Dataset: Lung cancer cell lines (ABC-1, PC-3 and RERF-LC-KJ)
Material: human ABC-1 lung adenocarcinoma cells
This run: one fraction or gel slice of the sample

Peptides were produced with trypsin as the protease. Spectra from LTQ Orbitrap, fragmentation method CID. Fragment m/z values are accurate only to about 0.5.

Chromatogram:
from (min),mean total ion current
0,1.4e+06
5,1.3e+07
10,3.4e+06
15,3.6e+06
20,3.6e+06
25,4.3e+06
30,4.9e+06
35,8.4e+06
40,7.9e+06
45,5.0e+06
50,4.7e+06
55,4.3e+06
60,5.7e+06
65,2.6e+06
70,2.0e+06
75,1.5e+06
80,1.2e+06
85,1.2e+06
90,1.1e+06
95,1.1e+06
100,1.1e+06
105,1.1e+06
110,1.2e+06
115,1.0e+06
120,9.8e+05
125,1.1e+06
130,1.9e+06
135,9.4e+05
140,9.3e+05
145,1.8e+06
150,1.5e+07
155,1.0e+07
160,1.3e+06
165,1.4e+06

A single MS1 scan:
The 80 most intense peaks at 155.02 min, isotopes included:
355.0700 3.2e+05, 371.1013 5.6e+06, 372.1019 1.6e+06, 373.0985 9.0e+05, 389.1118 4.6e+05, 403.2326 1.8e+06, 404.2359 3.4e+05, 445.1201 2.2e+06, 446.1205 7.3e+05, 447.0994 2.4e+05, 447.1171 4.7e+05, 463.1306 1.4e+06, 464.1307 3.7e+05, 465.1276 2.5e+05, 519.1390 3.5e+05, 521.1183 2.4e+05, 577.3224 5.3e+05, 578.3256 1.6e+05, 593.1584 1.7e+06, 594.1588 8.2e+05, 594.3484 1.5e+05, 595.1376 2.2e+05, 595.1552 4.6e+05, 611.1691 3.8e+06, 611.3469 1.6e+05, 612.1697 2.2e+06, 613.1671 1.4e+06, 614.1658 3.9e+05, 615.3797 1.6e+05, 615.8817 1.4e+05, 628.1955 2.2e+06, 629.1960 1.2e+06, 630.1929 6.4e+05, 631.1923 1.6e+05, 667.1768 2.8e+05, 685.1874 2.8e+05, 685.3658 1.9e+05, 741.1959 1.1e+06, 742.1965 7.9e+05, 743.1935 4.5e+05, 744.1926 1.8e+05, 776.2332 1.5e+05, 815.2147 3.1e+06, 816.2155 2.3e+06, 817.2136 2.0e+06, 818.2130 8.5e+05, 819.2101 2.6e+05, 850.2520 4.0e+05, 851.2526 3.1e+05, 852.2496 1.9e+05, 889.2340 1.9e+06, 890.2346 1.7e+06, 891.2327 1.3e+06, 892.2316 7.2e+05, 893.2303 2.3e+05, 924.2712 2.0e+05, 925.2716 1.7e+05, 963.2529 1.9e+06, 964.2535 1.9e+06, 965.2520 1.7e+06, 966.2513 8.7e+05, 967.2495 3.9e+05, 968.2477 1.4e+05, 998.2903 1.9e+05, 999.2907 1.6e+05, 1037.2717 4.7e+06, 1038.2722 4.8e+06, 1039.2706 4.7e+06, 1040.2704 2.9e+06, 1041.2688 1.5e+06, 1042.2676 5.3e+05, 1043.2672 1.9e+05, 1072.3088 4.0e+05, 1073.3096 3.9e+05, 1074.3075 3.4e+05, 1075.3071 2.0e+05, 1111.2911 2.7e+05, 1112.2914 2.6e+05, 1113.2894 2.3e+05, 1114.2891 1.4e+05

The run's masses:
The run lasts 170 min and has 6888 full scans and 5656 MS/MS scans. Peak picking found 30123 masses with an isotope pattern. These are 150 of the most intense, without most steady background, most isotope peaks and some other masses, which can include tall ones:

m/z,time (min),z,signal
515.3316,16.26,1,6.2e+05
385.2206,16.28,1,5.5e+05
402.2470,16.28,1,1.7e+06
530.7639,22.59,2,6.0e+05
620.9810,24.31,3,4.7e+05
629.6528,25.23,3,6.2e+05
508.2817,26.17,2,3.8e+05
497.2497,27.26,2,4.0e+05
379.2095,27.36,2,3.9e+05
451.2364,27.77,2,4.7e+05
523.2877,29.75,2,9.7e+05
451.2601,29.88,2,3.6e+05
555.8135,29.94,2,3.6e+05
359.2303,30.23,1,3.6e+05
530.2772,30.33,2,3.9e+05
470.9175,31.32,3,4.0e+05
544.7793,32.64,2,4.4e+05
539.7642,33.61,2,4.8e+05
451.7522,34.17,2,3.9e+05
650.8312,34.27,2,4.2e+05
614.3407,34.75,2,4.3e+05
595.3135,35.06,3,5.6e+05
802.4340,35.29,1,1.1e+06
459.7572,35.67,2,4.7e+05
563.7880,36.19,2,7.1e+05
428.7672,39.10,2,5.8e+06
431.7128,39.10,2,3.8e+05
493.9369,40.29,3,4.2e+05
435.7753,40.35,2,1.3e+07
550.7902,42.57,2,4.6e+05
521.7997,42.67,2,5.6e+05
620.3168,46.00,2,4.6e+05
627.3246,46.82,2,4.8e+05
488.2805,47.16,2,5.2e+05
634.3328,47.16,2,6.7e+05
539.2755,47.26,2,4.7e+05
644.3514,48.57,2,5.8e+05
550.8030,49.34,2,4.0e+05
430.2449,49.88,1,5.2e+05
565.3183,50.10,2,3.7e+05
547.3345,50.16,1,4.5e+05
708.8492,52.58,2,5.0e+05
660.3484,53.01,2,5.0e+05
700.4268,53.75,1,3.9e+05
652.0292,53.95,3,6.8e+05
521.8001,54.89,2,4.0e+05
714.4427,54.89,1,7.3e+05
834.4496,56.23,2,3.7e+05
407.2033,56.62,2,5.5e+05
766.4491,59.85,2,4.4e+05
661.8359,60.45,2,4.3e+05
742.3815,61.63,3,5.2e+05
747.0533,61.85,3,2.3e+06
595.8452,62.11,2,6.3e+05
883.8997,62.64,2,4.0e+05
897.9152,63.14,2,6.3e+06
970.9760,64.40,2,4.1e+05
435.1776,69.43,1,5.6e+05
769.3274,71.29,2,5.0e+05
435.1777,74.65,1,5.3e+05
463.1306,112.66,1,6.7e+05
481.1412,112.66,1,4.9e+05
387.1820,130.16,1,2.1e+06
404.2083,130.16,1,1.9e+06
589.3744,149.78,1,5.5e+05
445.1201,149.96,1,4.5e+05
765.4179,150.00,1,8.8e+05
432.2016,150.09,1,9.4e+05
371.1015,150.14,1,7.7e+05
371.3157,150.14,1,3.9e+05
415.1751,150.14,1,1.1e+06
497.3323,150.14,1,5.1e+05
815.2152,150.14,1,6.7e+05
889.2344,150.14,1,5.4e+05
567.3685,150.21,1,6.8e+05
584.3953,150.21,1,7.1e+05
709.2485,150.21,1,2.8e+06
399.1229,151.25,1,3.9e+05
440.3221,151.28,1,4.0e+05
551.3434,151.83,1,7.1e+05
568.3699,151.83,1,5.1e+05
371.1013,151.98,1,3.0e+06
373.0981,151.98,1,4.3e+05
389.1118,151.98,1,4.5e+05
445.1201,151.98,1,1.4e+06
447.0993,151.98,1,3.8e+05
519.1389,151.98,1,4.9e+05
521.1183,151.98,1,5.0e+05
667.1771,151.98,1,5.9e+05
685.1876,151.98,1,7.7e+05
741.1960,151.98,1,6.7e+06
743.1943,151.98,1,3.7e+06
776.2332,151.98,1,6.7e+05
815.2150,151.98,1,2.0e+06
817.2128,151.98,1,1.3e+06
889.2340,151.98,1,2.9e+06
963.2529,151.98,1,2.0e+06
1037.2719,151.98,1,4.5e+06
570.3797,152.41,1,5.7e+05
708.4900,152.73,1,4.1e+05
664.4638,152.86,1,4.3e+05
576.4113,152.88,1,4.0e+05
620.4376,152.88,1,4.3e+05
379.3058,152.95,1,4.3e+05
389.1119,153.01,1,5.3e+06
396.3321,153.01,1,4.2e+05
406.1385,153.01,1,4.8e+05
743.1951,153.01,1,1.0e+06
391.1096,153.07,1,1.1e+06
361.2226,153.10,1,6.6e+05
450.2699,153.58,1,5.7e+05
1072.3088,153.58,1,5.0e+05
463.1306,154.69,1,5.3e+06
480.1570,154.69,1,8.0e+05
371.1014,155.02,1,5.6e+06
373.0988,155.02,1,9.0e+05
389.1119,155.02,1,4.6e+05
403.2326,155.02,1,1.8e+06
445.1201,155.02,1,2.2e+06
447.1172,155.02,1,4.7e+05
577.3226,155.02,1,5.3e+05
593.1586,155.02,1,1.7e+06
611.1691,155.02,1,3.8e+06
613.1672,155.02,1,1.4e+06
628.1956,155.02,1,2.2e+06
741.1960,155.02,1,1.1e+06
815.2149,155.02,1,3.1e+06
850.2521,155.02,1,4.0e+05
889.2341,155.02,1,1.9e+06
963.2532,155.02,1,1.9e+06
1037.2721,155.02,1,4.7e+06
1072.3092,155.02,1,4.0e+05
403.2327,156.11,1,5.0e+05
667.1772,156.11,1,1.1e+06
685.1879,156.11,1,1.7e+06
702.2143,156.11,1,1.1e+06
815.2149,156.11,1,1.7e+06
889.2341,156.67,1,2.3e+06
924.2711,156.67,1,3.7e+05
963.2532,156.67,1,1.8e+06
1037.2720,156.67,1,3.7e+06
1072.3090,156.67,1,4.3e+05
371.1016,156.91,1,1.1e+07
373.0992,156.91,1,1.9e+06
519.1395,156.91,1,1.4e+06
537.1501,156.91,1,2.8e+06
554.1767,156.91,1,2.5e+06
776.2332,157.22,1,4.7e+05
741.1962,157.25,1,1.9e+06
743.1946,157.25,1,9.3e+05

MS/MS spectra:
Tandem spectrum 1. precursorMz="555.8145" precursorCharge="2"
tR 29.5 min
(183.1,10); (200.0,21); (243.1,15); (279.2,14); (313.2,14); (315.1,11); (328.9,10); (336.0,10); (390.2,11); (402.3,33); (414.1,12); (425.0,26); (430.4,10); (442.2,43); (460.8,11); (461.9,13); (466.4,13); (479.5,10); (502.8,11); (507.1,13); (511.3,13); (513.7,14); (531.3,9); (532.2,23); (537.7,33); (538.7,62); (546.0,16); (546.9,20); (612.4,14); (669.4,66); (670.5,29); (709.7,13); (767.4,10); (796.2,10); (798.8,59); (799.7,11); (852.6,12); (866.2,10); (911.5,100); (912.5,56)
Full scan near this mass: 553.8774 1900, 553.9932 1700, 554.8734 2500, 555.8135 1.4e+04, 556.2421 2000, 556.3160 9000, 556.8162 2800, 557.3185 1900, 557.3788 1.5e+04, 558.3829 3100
Potential peptides:
1) AQLEPVASPAK | 99%
Fragment assignments:
(183.1,10) b2-NH3; (200.0,21) b2; (243.1,15) ?; (279.2,14) ?; (313.2,14) b3; (315.1,11) y3; (328.9,10) ?; (336.0,10) ?; (390.2,11) ?; (402.3,33) y4; (414.1,12) a4; (425.0,26) ?; (430.4,10) ?; (442.2,43) b4; (460.8,11) ?; (461.9,13) ?; (466.4,13) ?; (479.5,10) ?; (502.8,11) ?; (507.1,13) ?; (511.3,13) ?; (513.7,14) ?; (531.3,9) ?; (532.2,23) ?; (537.7,33) ?; (538.7,62) ?; (546.0,16) ?; (546.9,20) parent-H2O^2+; (612.4,14) ?; (669.4,66) y7; (670.5,29) y7 isotope; (709.7,13) ?; (767.4,10) ?; (796.2,10) b8; (798.8,59) ?; (799.7,11) ?; (852.6,12) ?; (866.2,10) ?; (911.5,100) y9; (912.5,56) y9 isotope

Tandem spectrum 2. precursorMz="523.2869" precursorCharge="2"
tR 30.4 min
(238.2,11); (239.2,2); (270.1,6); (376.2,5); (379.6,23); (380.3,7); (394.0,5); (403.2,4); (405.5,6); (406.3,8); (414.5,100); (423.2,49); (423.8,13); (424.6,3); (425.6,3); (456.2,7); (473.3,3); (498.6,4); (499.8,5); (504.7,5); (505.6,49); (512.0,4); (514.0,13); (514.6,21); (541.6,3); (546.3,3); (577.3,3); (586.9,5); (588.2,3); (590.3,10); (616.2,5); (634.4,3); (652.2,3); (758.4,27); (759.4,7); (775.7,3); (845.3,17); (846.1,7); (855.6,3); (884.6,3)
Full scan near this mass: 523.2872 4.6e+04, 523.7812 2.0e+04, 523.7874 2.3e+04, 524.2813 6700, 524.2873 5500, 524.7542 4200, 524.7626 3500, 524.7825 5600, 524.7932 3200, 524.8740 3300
Potential peptides:
1) LSSPATLNSR | 90%
Fragment assignments:
(238.2,11) ?; (239.2,2) ?; (270.1,6) b3-H2O; (376.2,5) y3; (379.6,23) y7^2+; (380.3,7) ?; (394.0,5) ?; (403.2,4) ?; (405.5,6) ?; (406.3,8) ?; (414.5,100) y8-H2O^2+; (423.2,49) y8^2+; (423.8,13) ?; (424.6,3) ?; (425.6,3) ?; (456.2,7) b5; (473.3,3) ?; (498.6,4) ?; (499.8,5) ?; (504.7,5) ?; (505.6,49) ?; (512.0,4) ?; (514.0,13) parent-H2O^2+; (514.6,21) ?; (541.6,3) ?; (546.3,3) ?; (577.3,3) ?; (586.9,5) ?; (588.2,3) ?; (590.3,10) y5; (616.2,5) ?; (634.4,3) ?; (652.2,3) ?; (758.4,27) y7; (759.4,7) y7 isotope; (775.7,3) ?; (845.3,17) y8; (846.1,7) y8 isotope; (855.6,3) ?; (884.6,3) ?

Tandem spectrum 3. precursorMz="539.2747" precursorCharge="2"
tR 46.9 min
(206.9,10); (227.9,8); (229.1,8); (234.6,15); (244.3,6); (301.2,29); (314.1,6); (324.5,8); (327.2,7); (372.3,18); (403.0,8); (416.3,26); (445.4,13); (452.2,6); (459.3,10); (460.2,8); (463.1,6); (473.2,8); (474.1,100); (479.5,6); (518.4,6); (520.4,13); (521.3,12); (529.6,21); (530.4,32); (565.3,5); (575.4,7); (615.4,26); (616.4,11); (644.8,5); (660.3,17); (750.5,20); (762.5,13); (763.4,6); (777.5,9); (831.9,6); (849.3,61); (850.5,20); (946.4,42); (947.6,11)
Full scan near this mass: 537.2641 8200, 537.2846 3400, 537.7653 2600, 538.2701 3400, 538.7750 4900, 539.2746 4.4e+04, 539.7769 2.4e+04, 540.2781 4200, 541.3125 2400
Potential peptides:
1) MPSFGVSAPGK | 99%
Fragment assignments:
(206.9,10) ?; (227.9,8) ?; (229.1,8) b2; (234.6,15) ?; (244.3,6) ?; (301.2,29) y3; (314.1,6) ?; (324.5,8) ?; (327.2,7) ?; (372.3,18) y4; (403.0,8) ?; (416.3,26) y9-H2O^2+; (445.4,13) b4-H2O; (452.2,6) ?; (459.3,10) y5; (460.2,8) ?; (463.1,6) b4; (473.2,8) ?; (474.1,100) y10^2+; (479.5,6) ?; (518.4,6) ?; (520.4,13) b5; (521.3,12) ?; (529.6,21) ?; (530.4,32) parent-H2O^2+; (565.3,5) ?; (575.4,7) ?; (615.4,26) y7; (616.4,11) y7 isotope; (644.8,5) ?; (660.3,17) ?; (750.5,20) ?; (762.5,13) y8; (763.4,6) y8 isotope; (777.5,9) b8; (831.9,6) ?; (849.3,61) y9; (850.5,20) y9 isotope; (946.4,42) y10; (947.6,11) ?

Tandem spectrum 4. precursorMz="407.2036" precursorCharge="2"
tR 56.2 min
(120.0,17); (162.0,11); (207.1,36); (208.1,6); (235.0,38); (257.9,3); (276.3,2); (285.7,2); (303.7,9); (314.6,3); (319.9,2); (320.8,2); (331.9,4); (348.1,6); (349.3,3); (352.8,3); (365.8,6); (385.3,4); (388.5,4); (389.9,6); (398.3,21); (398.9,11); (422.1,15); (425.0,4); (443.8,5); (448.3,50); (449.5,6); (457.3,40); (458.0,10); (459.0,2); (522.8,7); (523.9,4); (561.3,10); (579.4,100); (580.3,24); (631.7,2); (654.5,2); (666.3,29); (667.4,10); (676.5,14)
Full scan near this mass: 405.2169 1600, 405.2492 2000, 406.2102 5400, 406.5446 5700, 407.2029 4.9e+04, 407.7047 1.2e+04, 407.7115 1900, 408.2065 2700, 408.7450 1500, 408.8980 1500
Potential peptides:
1) FSMPGFK | 95%
Fragment assignments:
(120.0,17) ?; (162.0,11) ?; (207.1,36) a2; (208.1,6) ?; (235.0,38) b2; (257.9,3) ?; (276.3,2) y2-H2O; (285.7,2) ?; (303.7,9) ?; (314.6,3) ?; (319.9,2) ?; (320.8,2) ?; (331.9,4) ?; (348.1,6) b3-H2O; (349.3,3) ?; (352.8,3) ?; (365.8,6) ?; (385.3,4) ?; (388.5,4) ?; (389.9,6) ?; (398.3,21) parent-H2O^2+; (398.9,11) ?; (422.1,15) ?; (425.0,4) ?; (443.8,5) ?; (448.3,50) y4; (449.5,6) y4 isotope; (457.3,40) ?; (458.0,10) ?; (459.0,2) ?; (522.8,7) ?; (523.9,4) ?; (561.3,10) y5-H2O; (579.4,100) y5; (580.3,24) y5 isotope; (631.7,2) ?; (654.5,2) ?; (666.3,29) y6; (667.4,10) ?; (676.5,14) ?

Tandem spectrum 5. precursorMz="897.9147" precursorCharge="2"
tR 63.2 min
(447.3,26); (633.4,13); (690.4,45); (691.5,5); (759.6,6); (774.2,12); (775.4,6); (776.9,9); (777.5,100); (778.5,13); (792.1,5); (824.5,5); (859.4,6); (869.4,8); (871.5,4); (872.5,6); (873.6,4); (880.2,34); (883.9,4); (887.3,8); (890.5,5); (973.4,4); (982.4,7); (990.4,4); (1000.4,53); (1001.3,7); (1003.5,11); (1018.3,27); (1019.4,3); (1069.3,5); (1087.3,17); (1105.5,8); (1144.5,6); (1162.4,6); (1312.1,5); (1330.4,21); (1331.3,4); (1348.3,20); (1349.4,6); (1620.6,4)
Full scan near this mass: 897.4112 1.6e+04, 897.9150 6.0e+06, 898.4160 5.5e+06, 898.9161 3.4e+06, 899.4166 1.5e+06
Potential peptides:
1) TGTTGQSGAESGTTEPSAR | 60%
Fragment assignments:
(447.3,26) ?; (633.4,13) b7; (690.4,45) b8; (691.5,5) b8 isotope; (759.6,6) y16-H2O^2+; (774.2,12) ?; (775.4,6) ?; (776.9,9) ?; (777.5,100) ?; (778.5,13) ?; (792.1,5) ?; (824.5,5) ?; (859.4,6) ?; (869.4,8) ?; (871.5,4) ?; (872.5,6) b10-H2O; (873.6,4) b10-H2O isotope; (880.2,34) ?; (883.9,4) ?; (887.3,8) ?; (890.5,5) b10; (973.4,4) ?; (982.4,7) ?; (990.4,4) ?; (1000.4,53) ?; (1001.3,7) ?; (1003.5,11) ?; (1018.3,27) ?; (1019.4,3) ?; (1069.3,5) ?; (1087.3,17) y11-H2O; (1105.5,8) y11; (1144.5,6) y12-H2O; (1162.4,6) y12; (1312.1,5) ?; (1330.4,21) ?; (1331.3,4) ?; (1348.3,20) ?; (1349.4,6) ?; (1620.6,4) b18

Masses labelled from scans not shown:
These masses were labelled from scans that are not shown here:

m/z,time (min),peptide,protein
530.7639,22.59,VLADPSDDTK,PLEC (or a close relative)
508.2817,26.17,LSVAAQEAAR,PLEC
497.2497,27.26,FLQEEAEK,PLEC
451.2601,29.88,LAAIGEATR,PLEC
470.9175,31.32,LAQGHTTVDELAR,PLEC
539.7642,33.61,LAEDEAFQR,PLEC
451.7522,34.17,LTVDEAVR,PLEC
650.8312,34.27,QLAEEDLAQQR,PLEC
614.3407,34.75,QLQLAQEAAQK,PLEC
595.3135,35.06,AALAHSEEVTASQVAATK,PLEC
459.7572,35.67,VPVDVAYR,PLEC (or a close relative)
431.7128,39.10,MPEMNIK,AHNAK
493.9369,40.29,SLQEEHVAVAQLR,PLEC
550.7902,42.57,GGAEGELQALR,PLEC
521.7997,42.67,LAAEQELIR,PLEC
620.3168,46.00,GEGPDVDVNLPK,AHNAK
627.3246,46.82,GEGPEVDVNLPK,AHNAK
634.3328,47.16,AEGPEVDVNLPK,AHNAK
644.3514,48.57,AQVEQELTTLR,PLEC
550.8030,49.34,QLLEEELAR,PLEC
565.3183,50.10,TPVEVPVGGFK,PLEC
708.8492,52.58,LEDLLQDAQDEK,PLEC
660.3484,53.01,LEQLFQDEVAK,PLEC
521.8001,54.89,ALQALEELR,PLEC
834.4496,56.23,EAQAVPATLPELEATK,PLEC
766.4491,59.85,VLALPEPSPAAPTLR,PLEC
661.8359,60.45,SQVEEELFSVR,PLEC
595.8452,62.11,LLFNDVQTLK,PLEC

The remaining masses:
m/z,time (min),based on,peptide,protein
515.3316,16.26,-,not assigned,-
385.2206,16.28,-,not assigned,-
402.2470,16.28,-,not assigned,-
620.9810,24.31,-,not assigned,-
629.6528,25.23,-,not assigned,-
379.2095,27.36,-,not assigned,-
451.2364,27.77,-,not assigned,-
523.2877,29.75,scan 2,LSSPATLNSR,"Trypsin (P00761) of Sus scrofa, a contaminant"
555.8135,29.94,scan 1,AQLEPVASPAK,PLEC
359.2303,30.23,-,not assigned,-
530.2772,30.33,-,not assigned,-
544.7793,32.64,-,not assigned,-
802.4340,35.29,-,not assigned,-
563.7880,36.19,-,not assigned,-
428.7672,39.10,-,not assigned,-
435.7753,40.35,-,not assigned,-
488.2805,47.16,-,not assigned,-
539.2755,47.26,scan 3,MPSFGVSAPGK,AHNAK2
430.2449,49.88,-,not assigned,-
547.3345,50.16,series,"likely a PEG-type polymer or detergent, in a series with steps of C2H4O",-
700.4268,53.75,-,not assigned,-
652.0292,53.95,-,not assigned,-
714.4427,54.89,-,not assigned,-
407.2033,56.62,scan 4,FSMPGFK,AHNAK
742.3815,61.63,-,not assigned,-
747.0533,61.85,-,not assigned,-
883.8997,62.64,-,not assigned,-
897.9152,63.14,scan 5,TGTTGQSGAESGTTEPSAR (uncertain),"MUC19, if the peptide is right"
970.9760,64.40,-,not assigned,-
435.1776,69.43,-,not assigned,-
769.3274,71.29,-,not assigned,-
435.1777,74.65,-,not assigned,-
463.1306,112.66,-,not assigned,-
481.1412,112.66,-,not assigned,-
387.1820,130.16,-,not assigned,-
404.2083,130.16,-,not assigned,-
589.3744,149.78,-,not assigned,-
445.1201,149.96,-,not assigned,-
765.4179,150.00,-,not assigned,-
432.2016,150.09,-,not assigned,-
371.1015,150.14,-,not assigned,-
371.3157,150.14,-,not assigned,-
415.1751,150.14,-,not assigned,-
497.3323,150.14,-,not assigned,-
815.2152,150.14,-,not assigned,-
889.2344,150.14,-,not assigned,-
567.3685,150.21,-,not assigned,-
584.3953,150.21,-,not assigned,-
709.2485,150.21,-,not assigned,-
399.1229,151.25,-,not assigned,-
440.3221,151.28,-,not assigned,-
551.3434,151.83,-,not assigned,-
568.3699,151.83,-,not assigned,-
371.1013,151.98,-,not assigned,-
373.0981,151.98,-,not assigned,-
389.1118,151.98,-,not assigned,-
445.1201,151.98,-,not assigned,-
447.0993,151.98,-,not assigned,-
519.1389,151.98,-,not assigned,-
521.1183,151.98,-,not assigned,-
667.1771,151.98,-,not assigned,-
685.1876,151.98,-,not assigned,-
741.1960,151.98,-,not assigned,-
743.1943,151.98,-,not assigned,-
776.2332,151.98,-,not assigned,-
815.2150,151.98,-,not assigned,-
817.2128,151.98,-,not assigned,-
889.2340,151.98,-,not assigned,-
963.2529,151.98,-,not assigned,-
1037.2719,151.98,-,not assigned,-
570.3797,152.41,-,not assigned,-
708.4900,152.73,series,"likely a PEG-type polymer or detergent, in a series with steps of C2H4O",-
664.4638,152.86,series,"likely a PEG-type polymer or detergent, in a series with steps of C2H4O",-
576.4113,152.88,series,"likely a PEG-type polymer or detergent, in a series with steps of C2H4O",-
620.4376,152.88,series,"likely a PEG-type polymer or detergent, in a series with steps of C2H4O",-
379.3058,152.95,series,"likely a PEG-type polymer or detergent, in a series with steps of C2H4O",-
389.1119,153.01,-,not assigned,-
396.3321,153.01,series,"likely a PEG-type polymer or detergent, in a series with steps of C2H4O",-
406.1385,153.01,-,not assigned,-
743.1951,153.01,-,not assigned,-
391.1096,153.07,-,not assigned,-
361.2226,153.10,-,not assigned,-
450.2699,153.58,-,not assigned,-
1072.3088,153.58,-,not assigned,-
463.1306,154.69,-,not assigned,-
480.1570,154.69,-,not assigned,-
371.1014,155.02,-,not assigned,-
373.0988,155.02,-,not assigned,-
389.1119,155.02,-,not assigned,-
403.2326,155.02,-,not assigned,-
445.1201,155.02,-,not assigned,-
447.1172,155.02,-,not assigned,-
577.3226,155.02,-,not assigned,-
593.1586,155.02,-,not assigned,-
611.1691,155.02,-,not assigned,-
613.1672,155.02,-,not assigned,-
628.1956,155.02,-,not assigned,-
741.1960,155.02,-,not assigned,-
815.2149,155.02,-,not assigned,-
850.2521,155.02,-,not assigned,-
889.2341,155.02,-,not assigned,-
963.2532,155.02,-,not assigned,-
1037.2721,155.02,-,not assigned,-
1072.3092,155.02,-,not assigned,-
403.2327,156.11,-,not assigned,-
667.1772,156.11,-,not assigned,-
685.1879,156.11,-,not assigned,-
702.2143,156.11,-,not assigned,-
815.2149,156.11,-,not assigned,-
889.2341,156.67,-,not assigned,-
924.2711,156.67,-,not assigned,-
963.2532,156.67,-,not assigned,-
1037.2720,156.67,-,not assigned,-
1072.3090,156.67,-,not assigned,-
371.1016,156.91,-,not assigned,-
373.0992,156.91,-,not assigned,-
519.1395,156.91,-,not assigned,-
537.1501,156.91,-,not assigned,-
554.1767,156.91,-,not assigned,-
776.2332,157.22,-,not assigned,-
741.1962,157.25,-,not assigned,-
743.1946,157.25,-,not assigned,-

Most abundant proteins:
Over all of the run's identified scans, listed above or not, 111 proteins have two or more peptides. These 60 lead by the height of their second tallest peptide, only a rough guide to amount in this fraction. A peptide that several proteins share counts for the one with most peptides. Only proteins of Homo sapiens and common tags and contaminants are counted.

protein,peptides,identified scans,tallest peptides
"Trypsin (P00761, Sus scrofa), a common contaminant",6,21,8.9e+06 1.5e+06 9.7e+05
"Plectin (PLEC, Q15149)",185,250,6.3e+05 6.0e+05 5.8e+05
"Neuroblast differentiation-associated protein AHNAK (AHNAK, Q09666)",72,80,6.7e+05 5.5e+05 4.8e+05
"Solute carrier family 2, facilitated glucose transporter member 1 (SLC2A1, P11166)",3,4,3.3e+05 3.3e+05 5.4e+04
"Filamin-A (FLNA, P21333)",53,59,2.6e+05 2.6e+05 2.4e+05
"Actin, cytoplasmic 2 (ACTG1, P63261) (or a close relative)",9,12,3.1e+05 2.6e+05 2.6e+05
"Protein AHNAK2 (AHNAK2, Q8IVF2)",40,46,4.7e+05 1.9e+05 1.7e+05
"Elongation factor 1-alpha 1 (EEF1A1, P68104) (or a close relative)",6,9,4.9e+05 1.8e+05 1.7e+05
"Filamin-B (FLNB, O75369)",51,59,1.7e+05 1.6e+05 1.5e+05
"Spectrin alpha chain, non-erythrocytic 1 (SPTAN1, Q13813)",55,61,1.4e+05 1.4e+05 1.3e+05
"Sodium-dependent phosphate transport protein 2B (SLC34A2, O95436)",5,5,1.1e+05 9.1e+04 3.0e+04
"Cytoplasmic dynein 1 heavy chain 1 (DYNC1H1, Q14204)",71,76,1.1e+05 8.8e+04 8.2e+04
"DNA-dependent protein kinase catalytic subunit (PRKDC, P78527)",54,54,8.6e+04 8.6e+04 8.5e+04
"L-lactate dehydrogenase B chain (LDHB, P07195)",7,7,1.0e+05 8.5e+04 7.6e+04
"Reticulon-4 (RTN4, Q9NQC3)",3,3,1.2e+05 8.0e+04 2.0e+04
"Spectrin beta chain, non-erythrocytic 1 (SPTBN1, Q01082)",42,45,8.0e+04 7.3e+04 7.1e+04
"Keratin, type II cytoskeletal 7 (KRT7, P08729)",9,9,7.1e+04 6.6e+04 5.8e+04
"Heat shock protein HSP 90-beta (HSP90AB1, P08238)",10,10,8.7e+04 6.5e+04 6.2e+04
"Ubiquitin-ribosomal protein eL40 fusion protein (UBA52, P62987) (or a close relative)",3,4,5.0e+05 6.5e+04 2.8e+04
"Myosin-9 (MYH9, P35579)",30,33,7.7e+04 6.4e+04 5.7e+04
"ADP/ATP translocase 2 (SLC25A5, P05141)",3,3,7.2e+04 6.1e+04 3.0e+04
"Utrophin (UTRN, P46939)",38,38,6.2e+04 5.7e+04 5.6e+04
"Nucleoprotein TPR (TPR, P12270)",39,39,6.6e+04 5.6e+04 5.1e+04
"Sodium/potassium-transporting ATPase subunit alpha-1 (ATP1A1, P05023)",8,8,7.0e+04 5.6e+04 5.0e+04
"Sarcoplasmic/endoplasmic reticulum calcium ATPase 2 (ATP2A2, P16615)",7,7,1.1e+05 5.3e+04 4.8e+04
"Nesprin-2 (SYNE2, Q8WXH0)",17,17,5.4e+04 4.9e+04 3.7e+04
"Protein PRRC2C (PRRC2C, Q9Y520)",19,21,5.4e+04 4.7e+04 4.4e+04
"Tumor protein p53-inducible protein 11 (TP53I11, O14683)",3,3,5.7e+04 4.7e+04 3.0e+04
"Keratin, type II cytoskeletal 1 (KRT1, P04264), a common contaminant",9,9,6.9e+04 4.6e+04 4.4e+04
"Heat shock cognate 71 kDa protein (HSPA8, P11142)",6,6,4.4e+04 4.3e+04 3.5e+04
"Protein transport protein Sec16A (SEC16A, O15027)",12,12,5.1e+04 4.1e+04 3.3e+04
"Fibronectin (FN1, P02751)",6,6,4.5e+04 4.0e+04 3.0e+04
"Mediator of DNA damage checkpoint protein 1 (MDC1, Q14676)",14,14,4.1e+04 3.9e+04 3.5e+04
"Amino acid transporter heavy chain SLC3A2 (SLC3A2, P08195)",8,8,6.5e+04 3.9e+04 3.4e+04
"Golgin subfamily B member 1 (GOLGB1, Q14789)",36,36,4.4e+04 3.8e+04 3.7e+04
"Serine/arginine repetitive matrix protein 2 (SRRM2, Q9UQ35)",8,8,3.9e+04 3.5e+04 3.4e+04
"Synaptogyrin-2 (SYNGR2, O43760)",3,3,5.3e+04 3.5e+04 2.3e+04
"Proliferation marker protein Ki-67 (MKI67, P46013)",16,16,5.6e+04 3.3e+04 2.6e+04
"Pyruvate kinase PKM (PKM, P14618)",6,6,3.8e+04 3.3e+04 3.3e+04
"Monocarboxylate transporter 4 (SLC16A3, O15427)",3,3,5.2e+04 3.3e+04 1.6e+04
"TP53-binding protein 1 (TP53BP1, Q12888)",17,17,4.0e+04 3.2e+04 3.1e+04
"Fatty acid synthase (FASN, P49327)",19,19,3.1e+04 3.1e+04 3.1e+04
"E3 SUMO-protein ligase RanBP2 (RANBP2, P49792)",10,10,3.2e+04 3.1e+04 3.0e+04
"Signal peptide peptidase (HM13, Q8TCT9)",4,4,1.1e+05 3.1e+04 2.5e+04
"Tubulin alpha-1B chain (TUBA1B, P68363) (or a close relative)",4,4,3.3e+04 3.0e+04 2.1e+04
"Keratin, type I cytoskeletal 18 (KRT18, P05783)",5,5,3.0e+04 2.9e+04 2.0e+04
"Very-long-chain enoyl-CoA reductase (TECR, Q9NZ01)",3,3,8.0e+04 2.9e+04 2.9e+04
"E3 ubiquitin-protein ligase HUWE1 (HUWE1, Q7Z6Z7)",10,11,3.2e+04 2.8e+04 2.5e+04
"Clathrin heavy chain 1 (CLTC, Q00610)",8,8,2.9e+04 2.8e+04 2.2e+04
"Transketolase (TKT, P29401)",4,4,3.9e+04 2.7e+04 2.0e+04
"Dolichyl-diphosphooligosaccharide--protein glycosyltransferase subunit STT3A (STT3A, P46977)",4,4,4.0e+04 2.7e+04 2.1e+04
"Alpha-enolase (ENO1, P06733)",3,3,5.2e+04 2.7e+04 1.6e+04
"Desmoplakin (DSP, P15924)",18,18,2.6e+04 2.6e+04 2.4e+04
"Solute carrier family 12 member 2 (SLC12A2, P55011)",5,5,4.4e+04 2.6e+04 2.2e+04
"Annexin A2 (ANXA2, P07355) (or a close relative)",3,3,3.5e+04 2.6e+04 2.2e+04
"Microtubule-associated protein 4 (MAP4, P27816)",10,10,2.9e+04 2.5e+04 2.0e+04
"Myoferlin (MYOF, Q9NZM1)",9,9,2.7e+04 2.5e+04 2.0e+04
"Major vault protein (MVP, Q14764)",6,6,2.5e+04 2.5e+04 2.0e+04
"L-lactate dehydrogenase A chain (LDHA, P00338)",2,2,3.8e+04 2.5e+04
"PRA1 family protein 3 (ARL6IP5, O75915)",2,2,2.4e+04 2.4e+04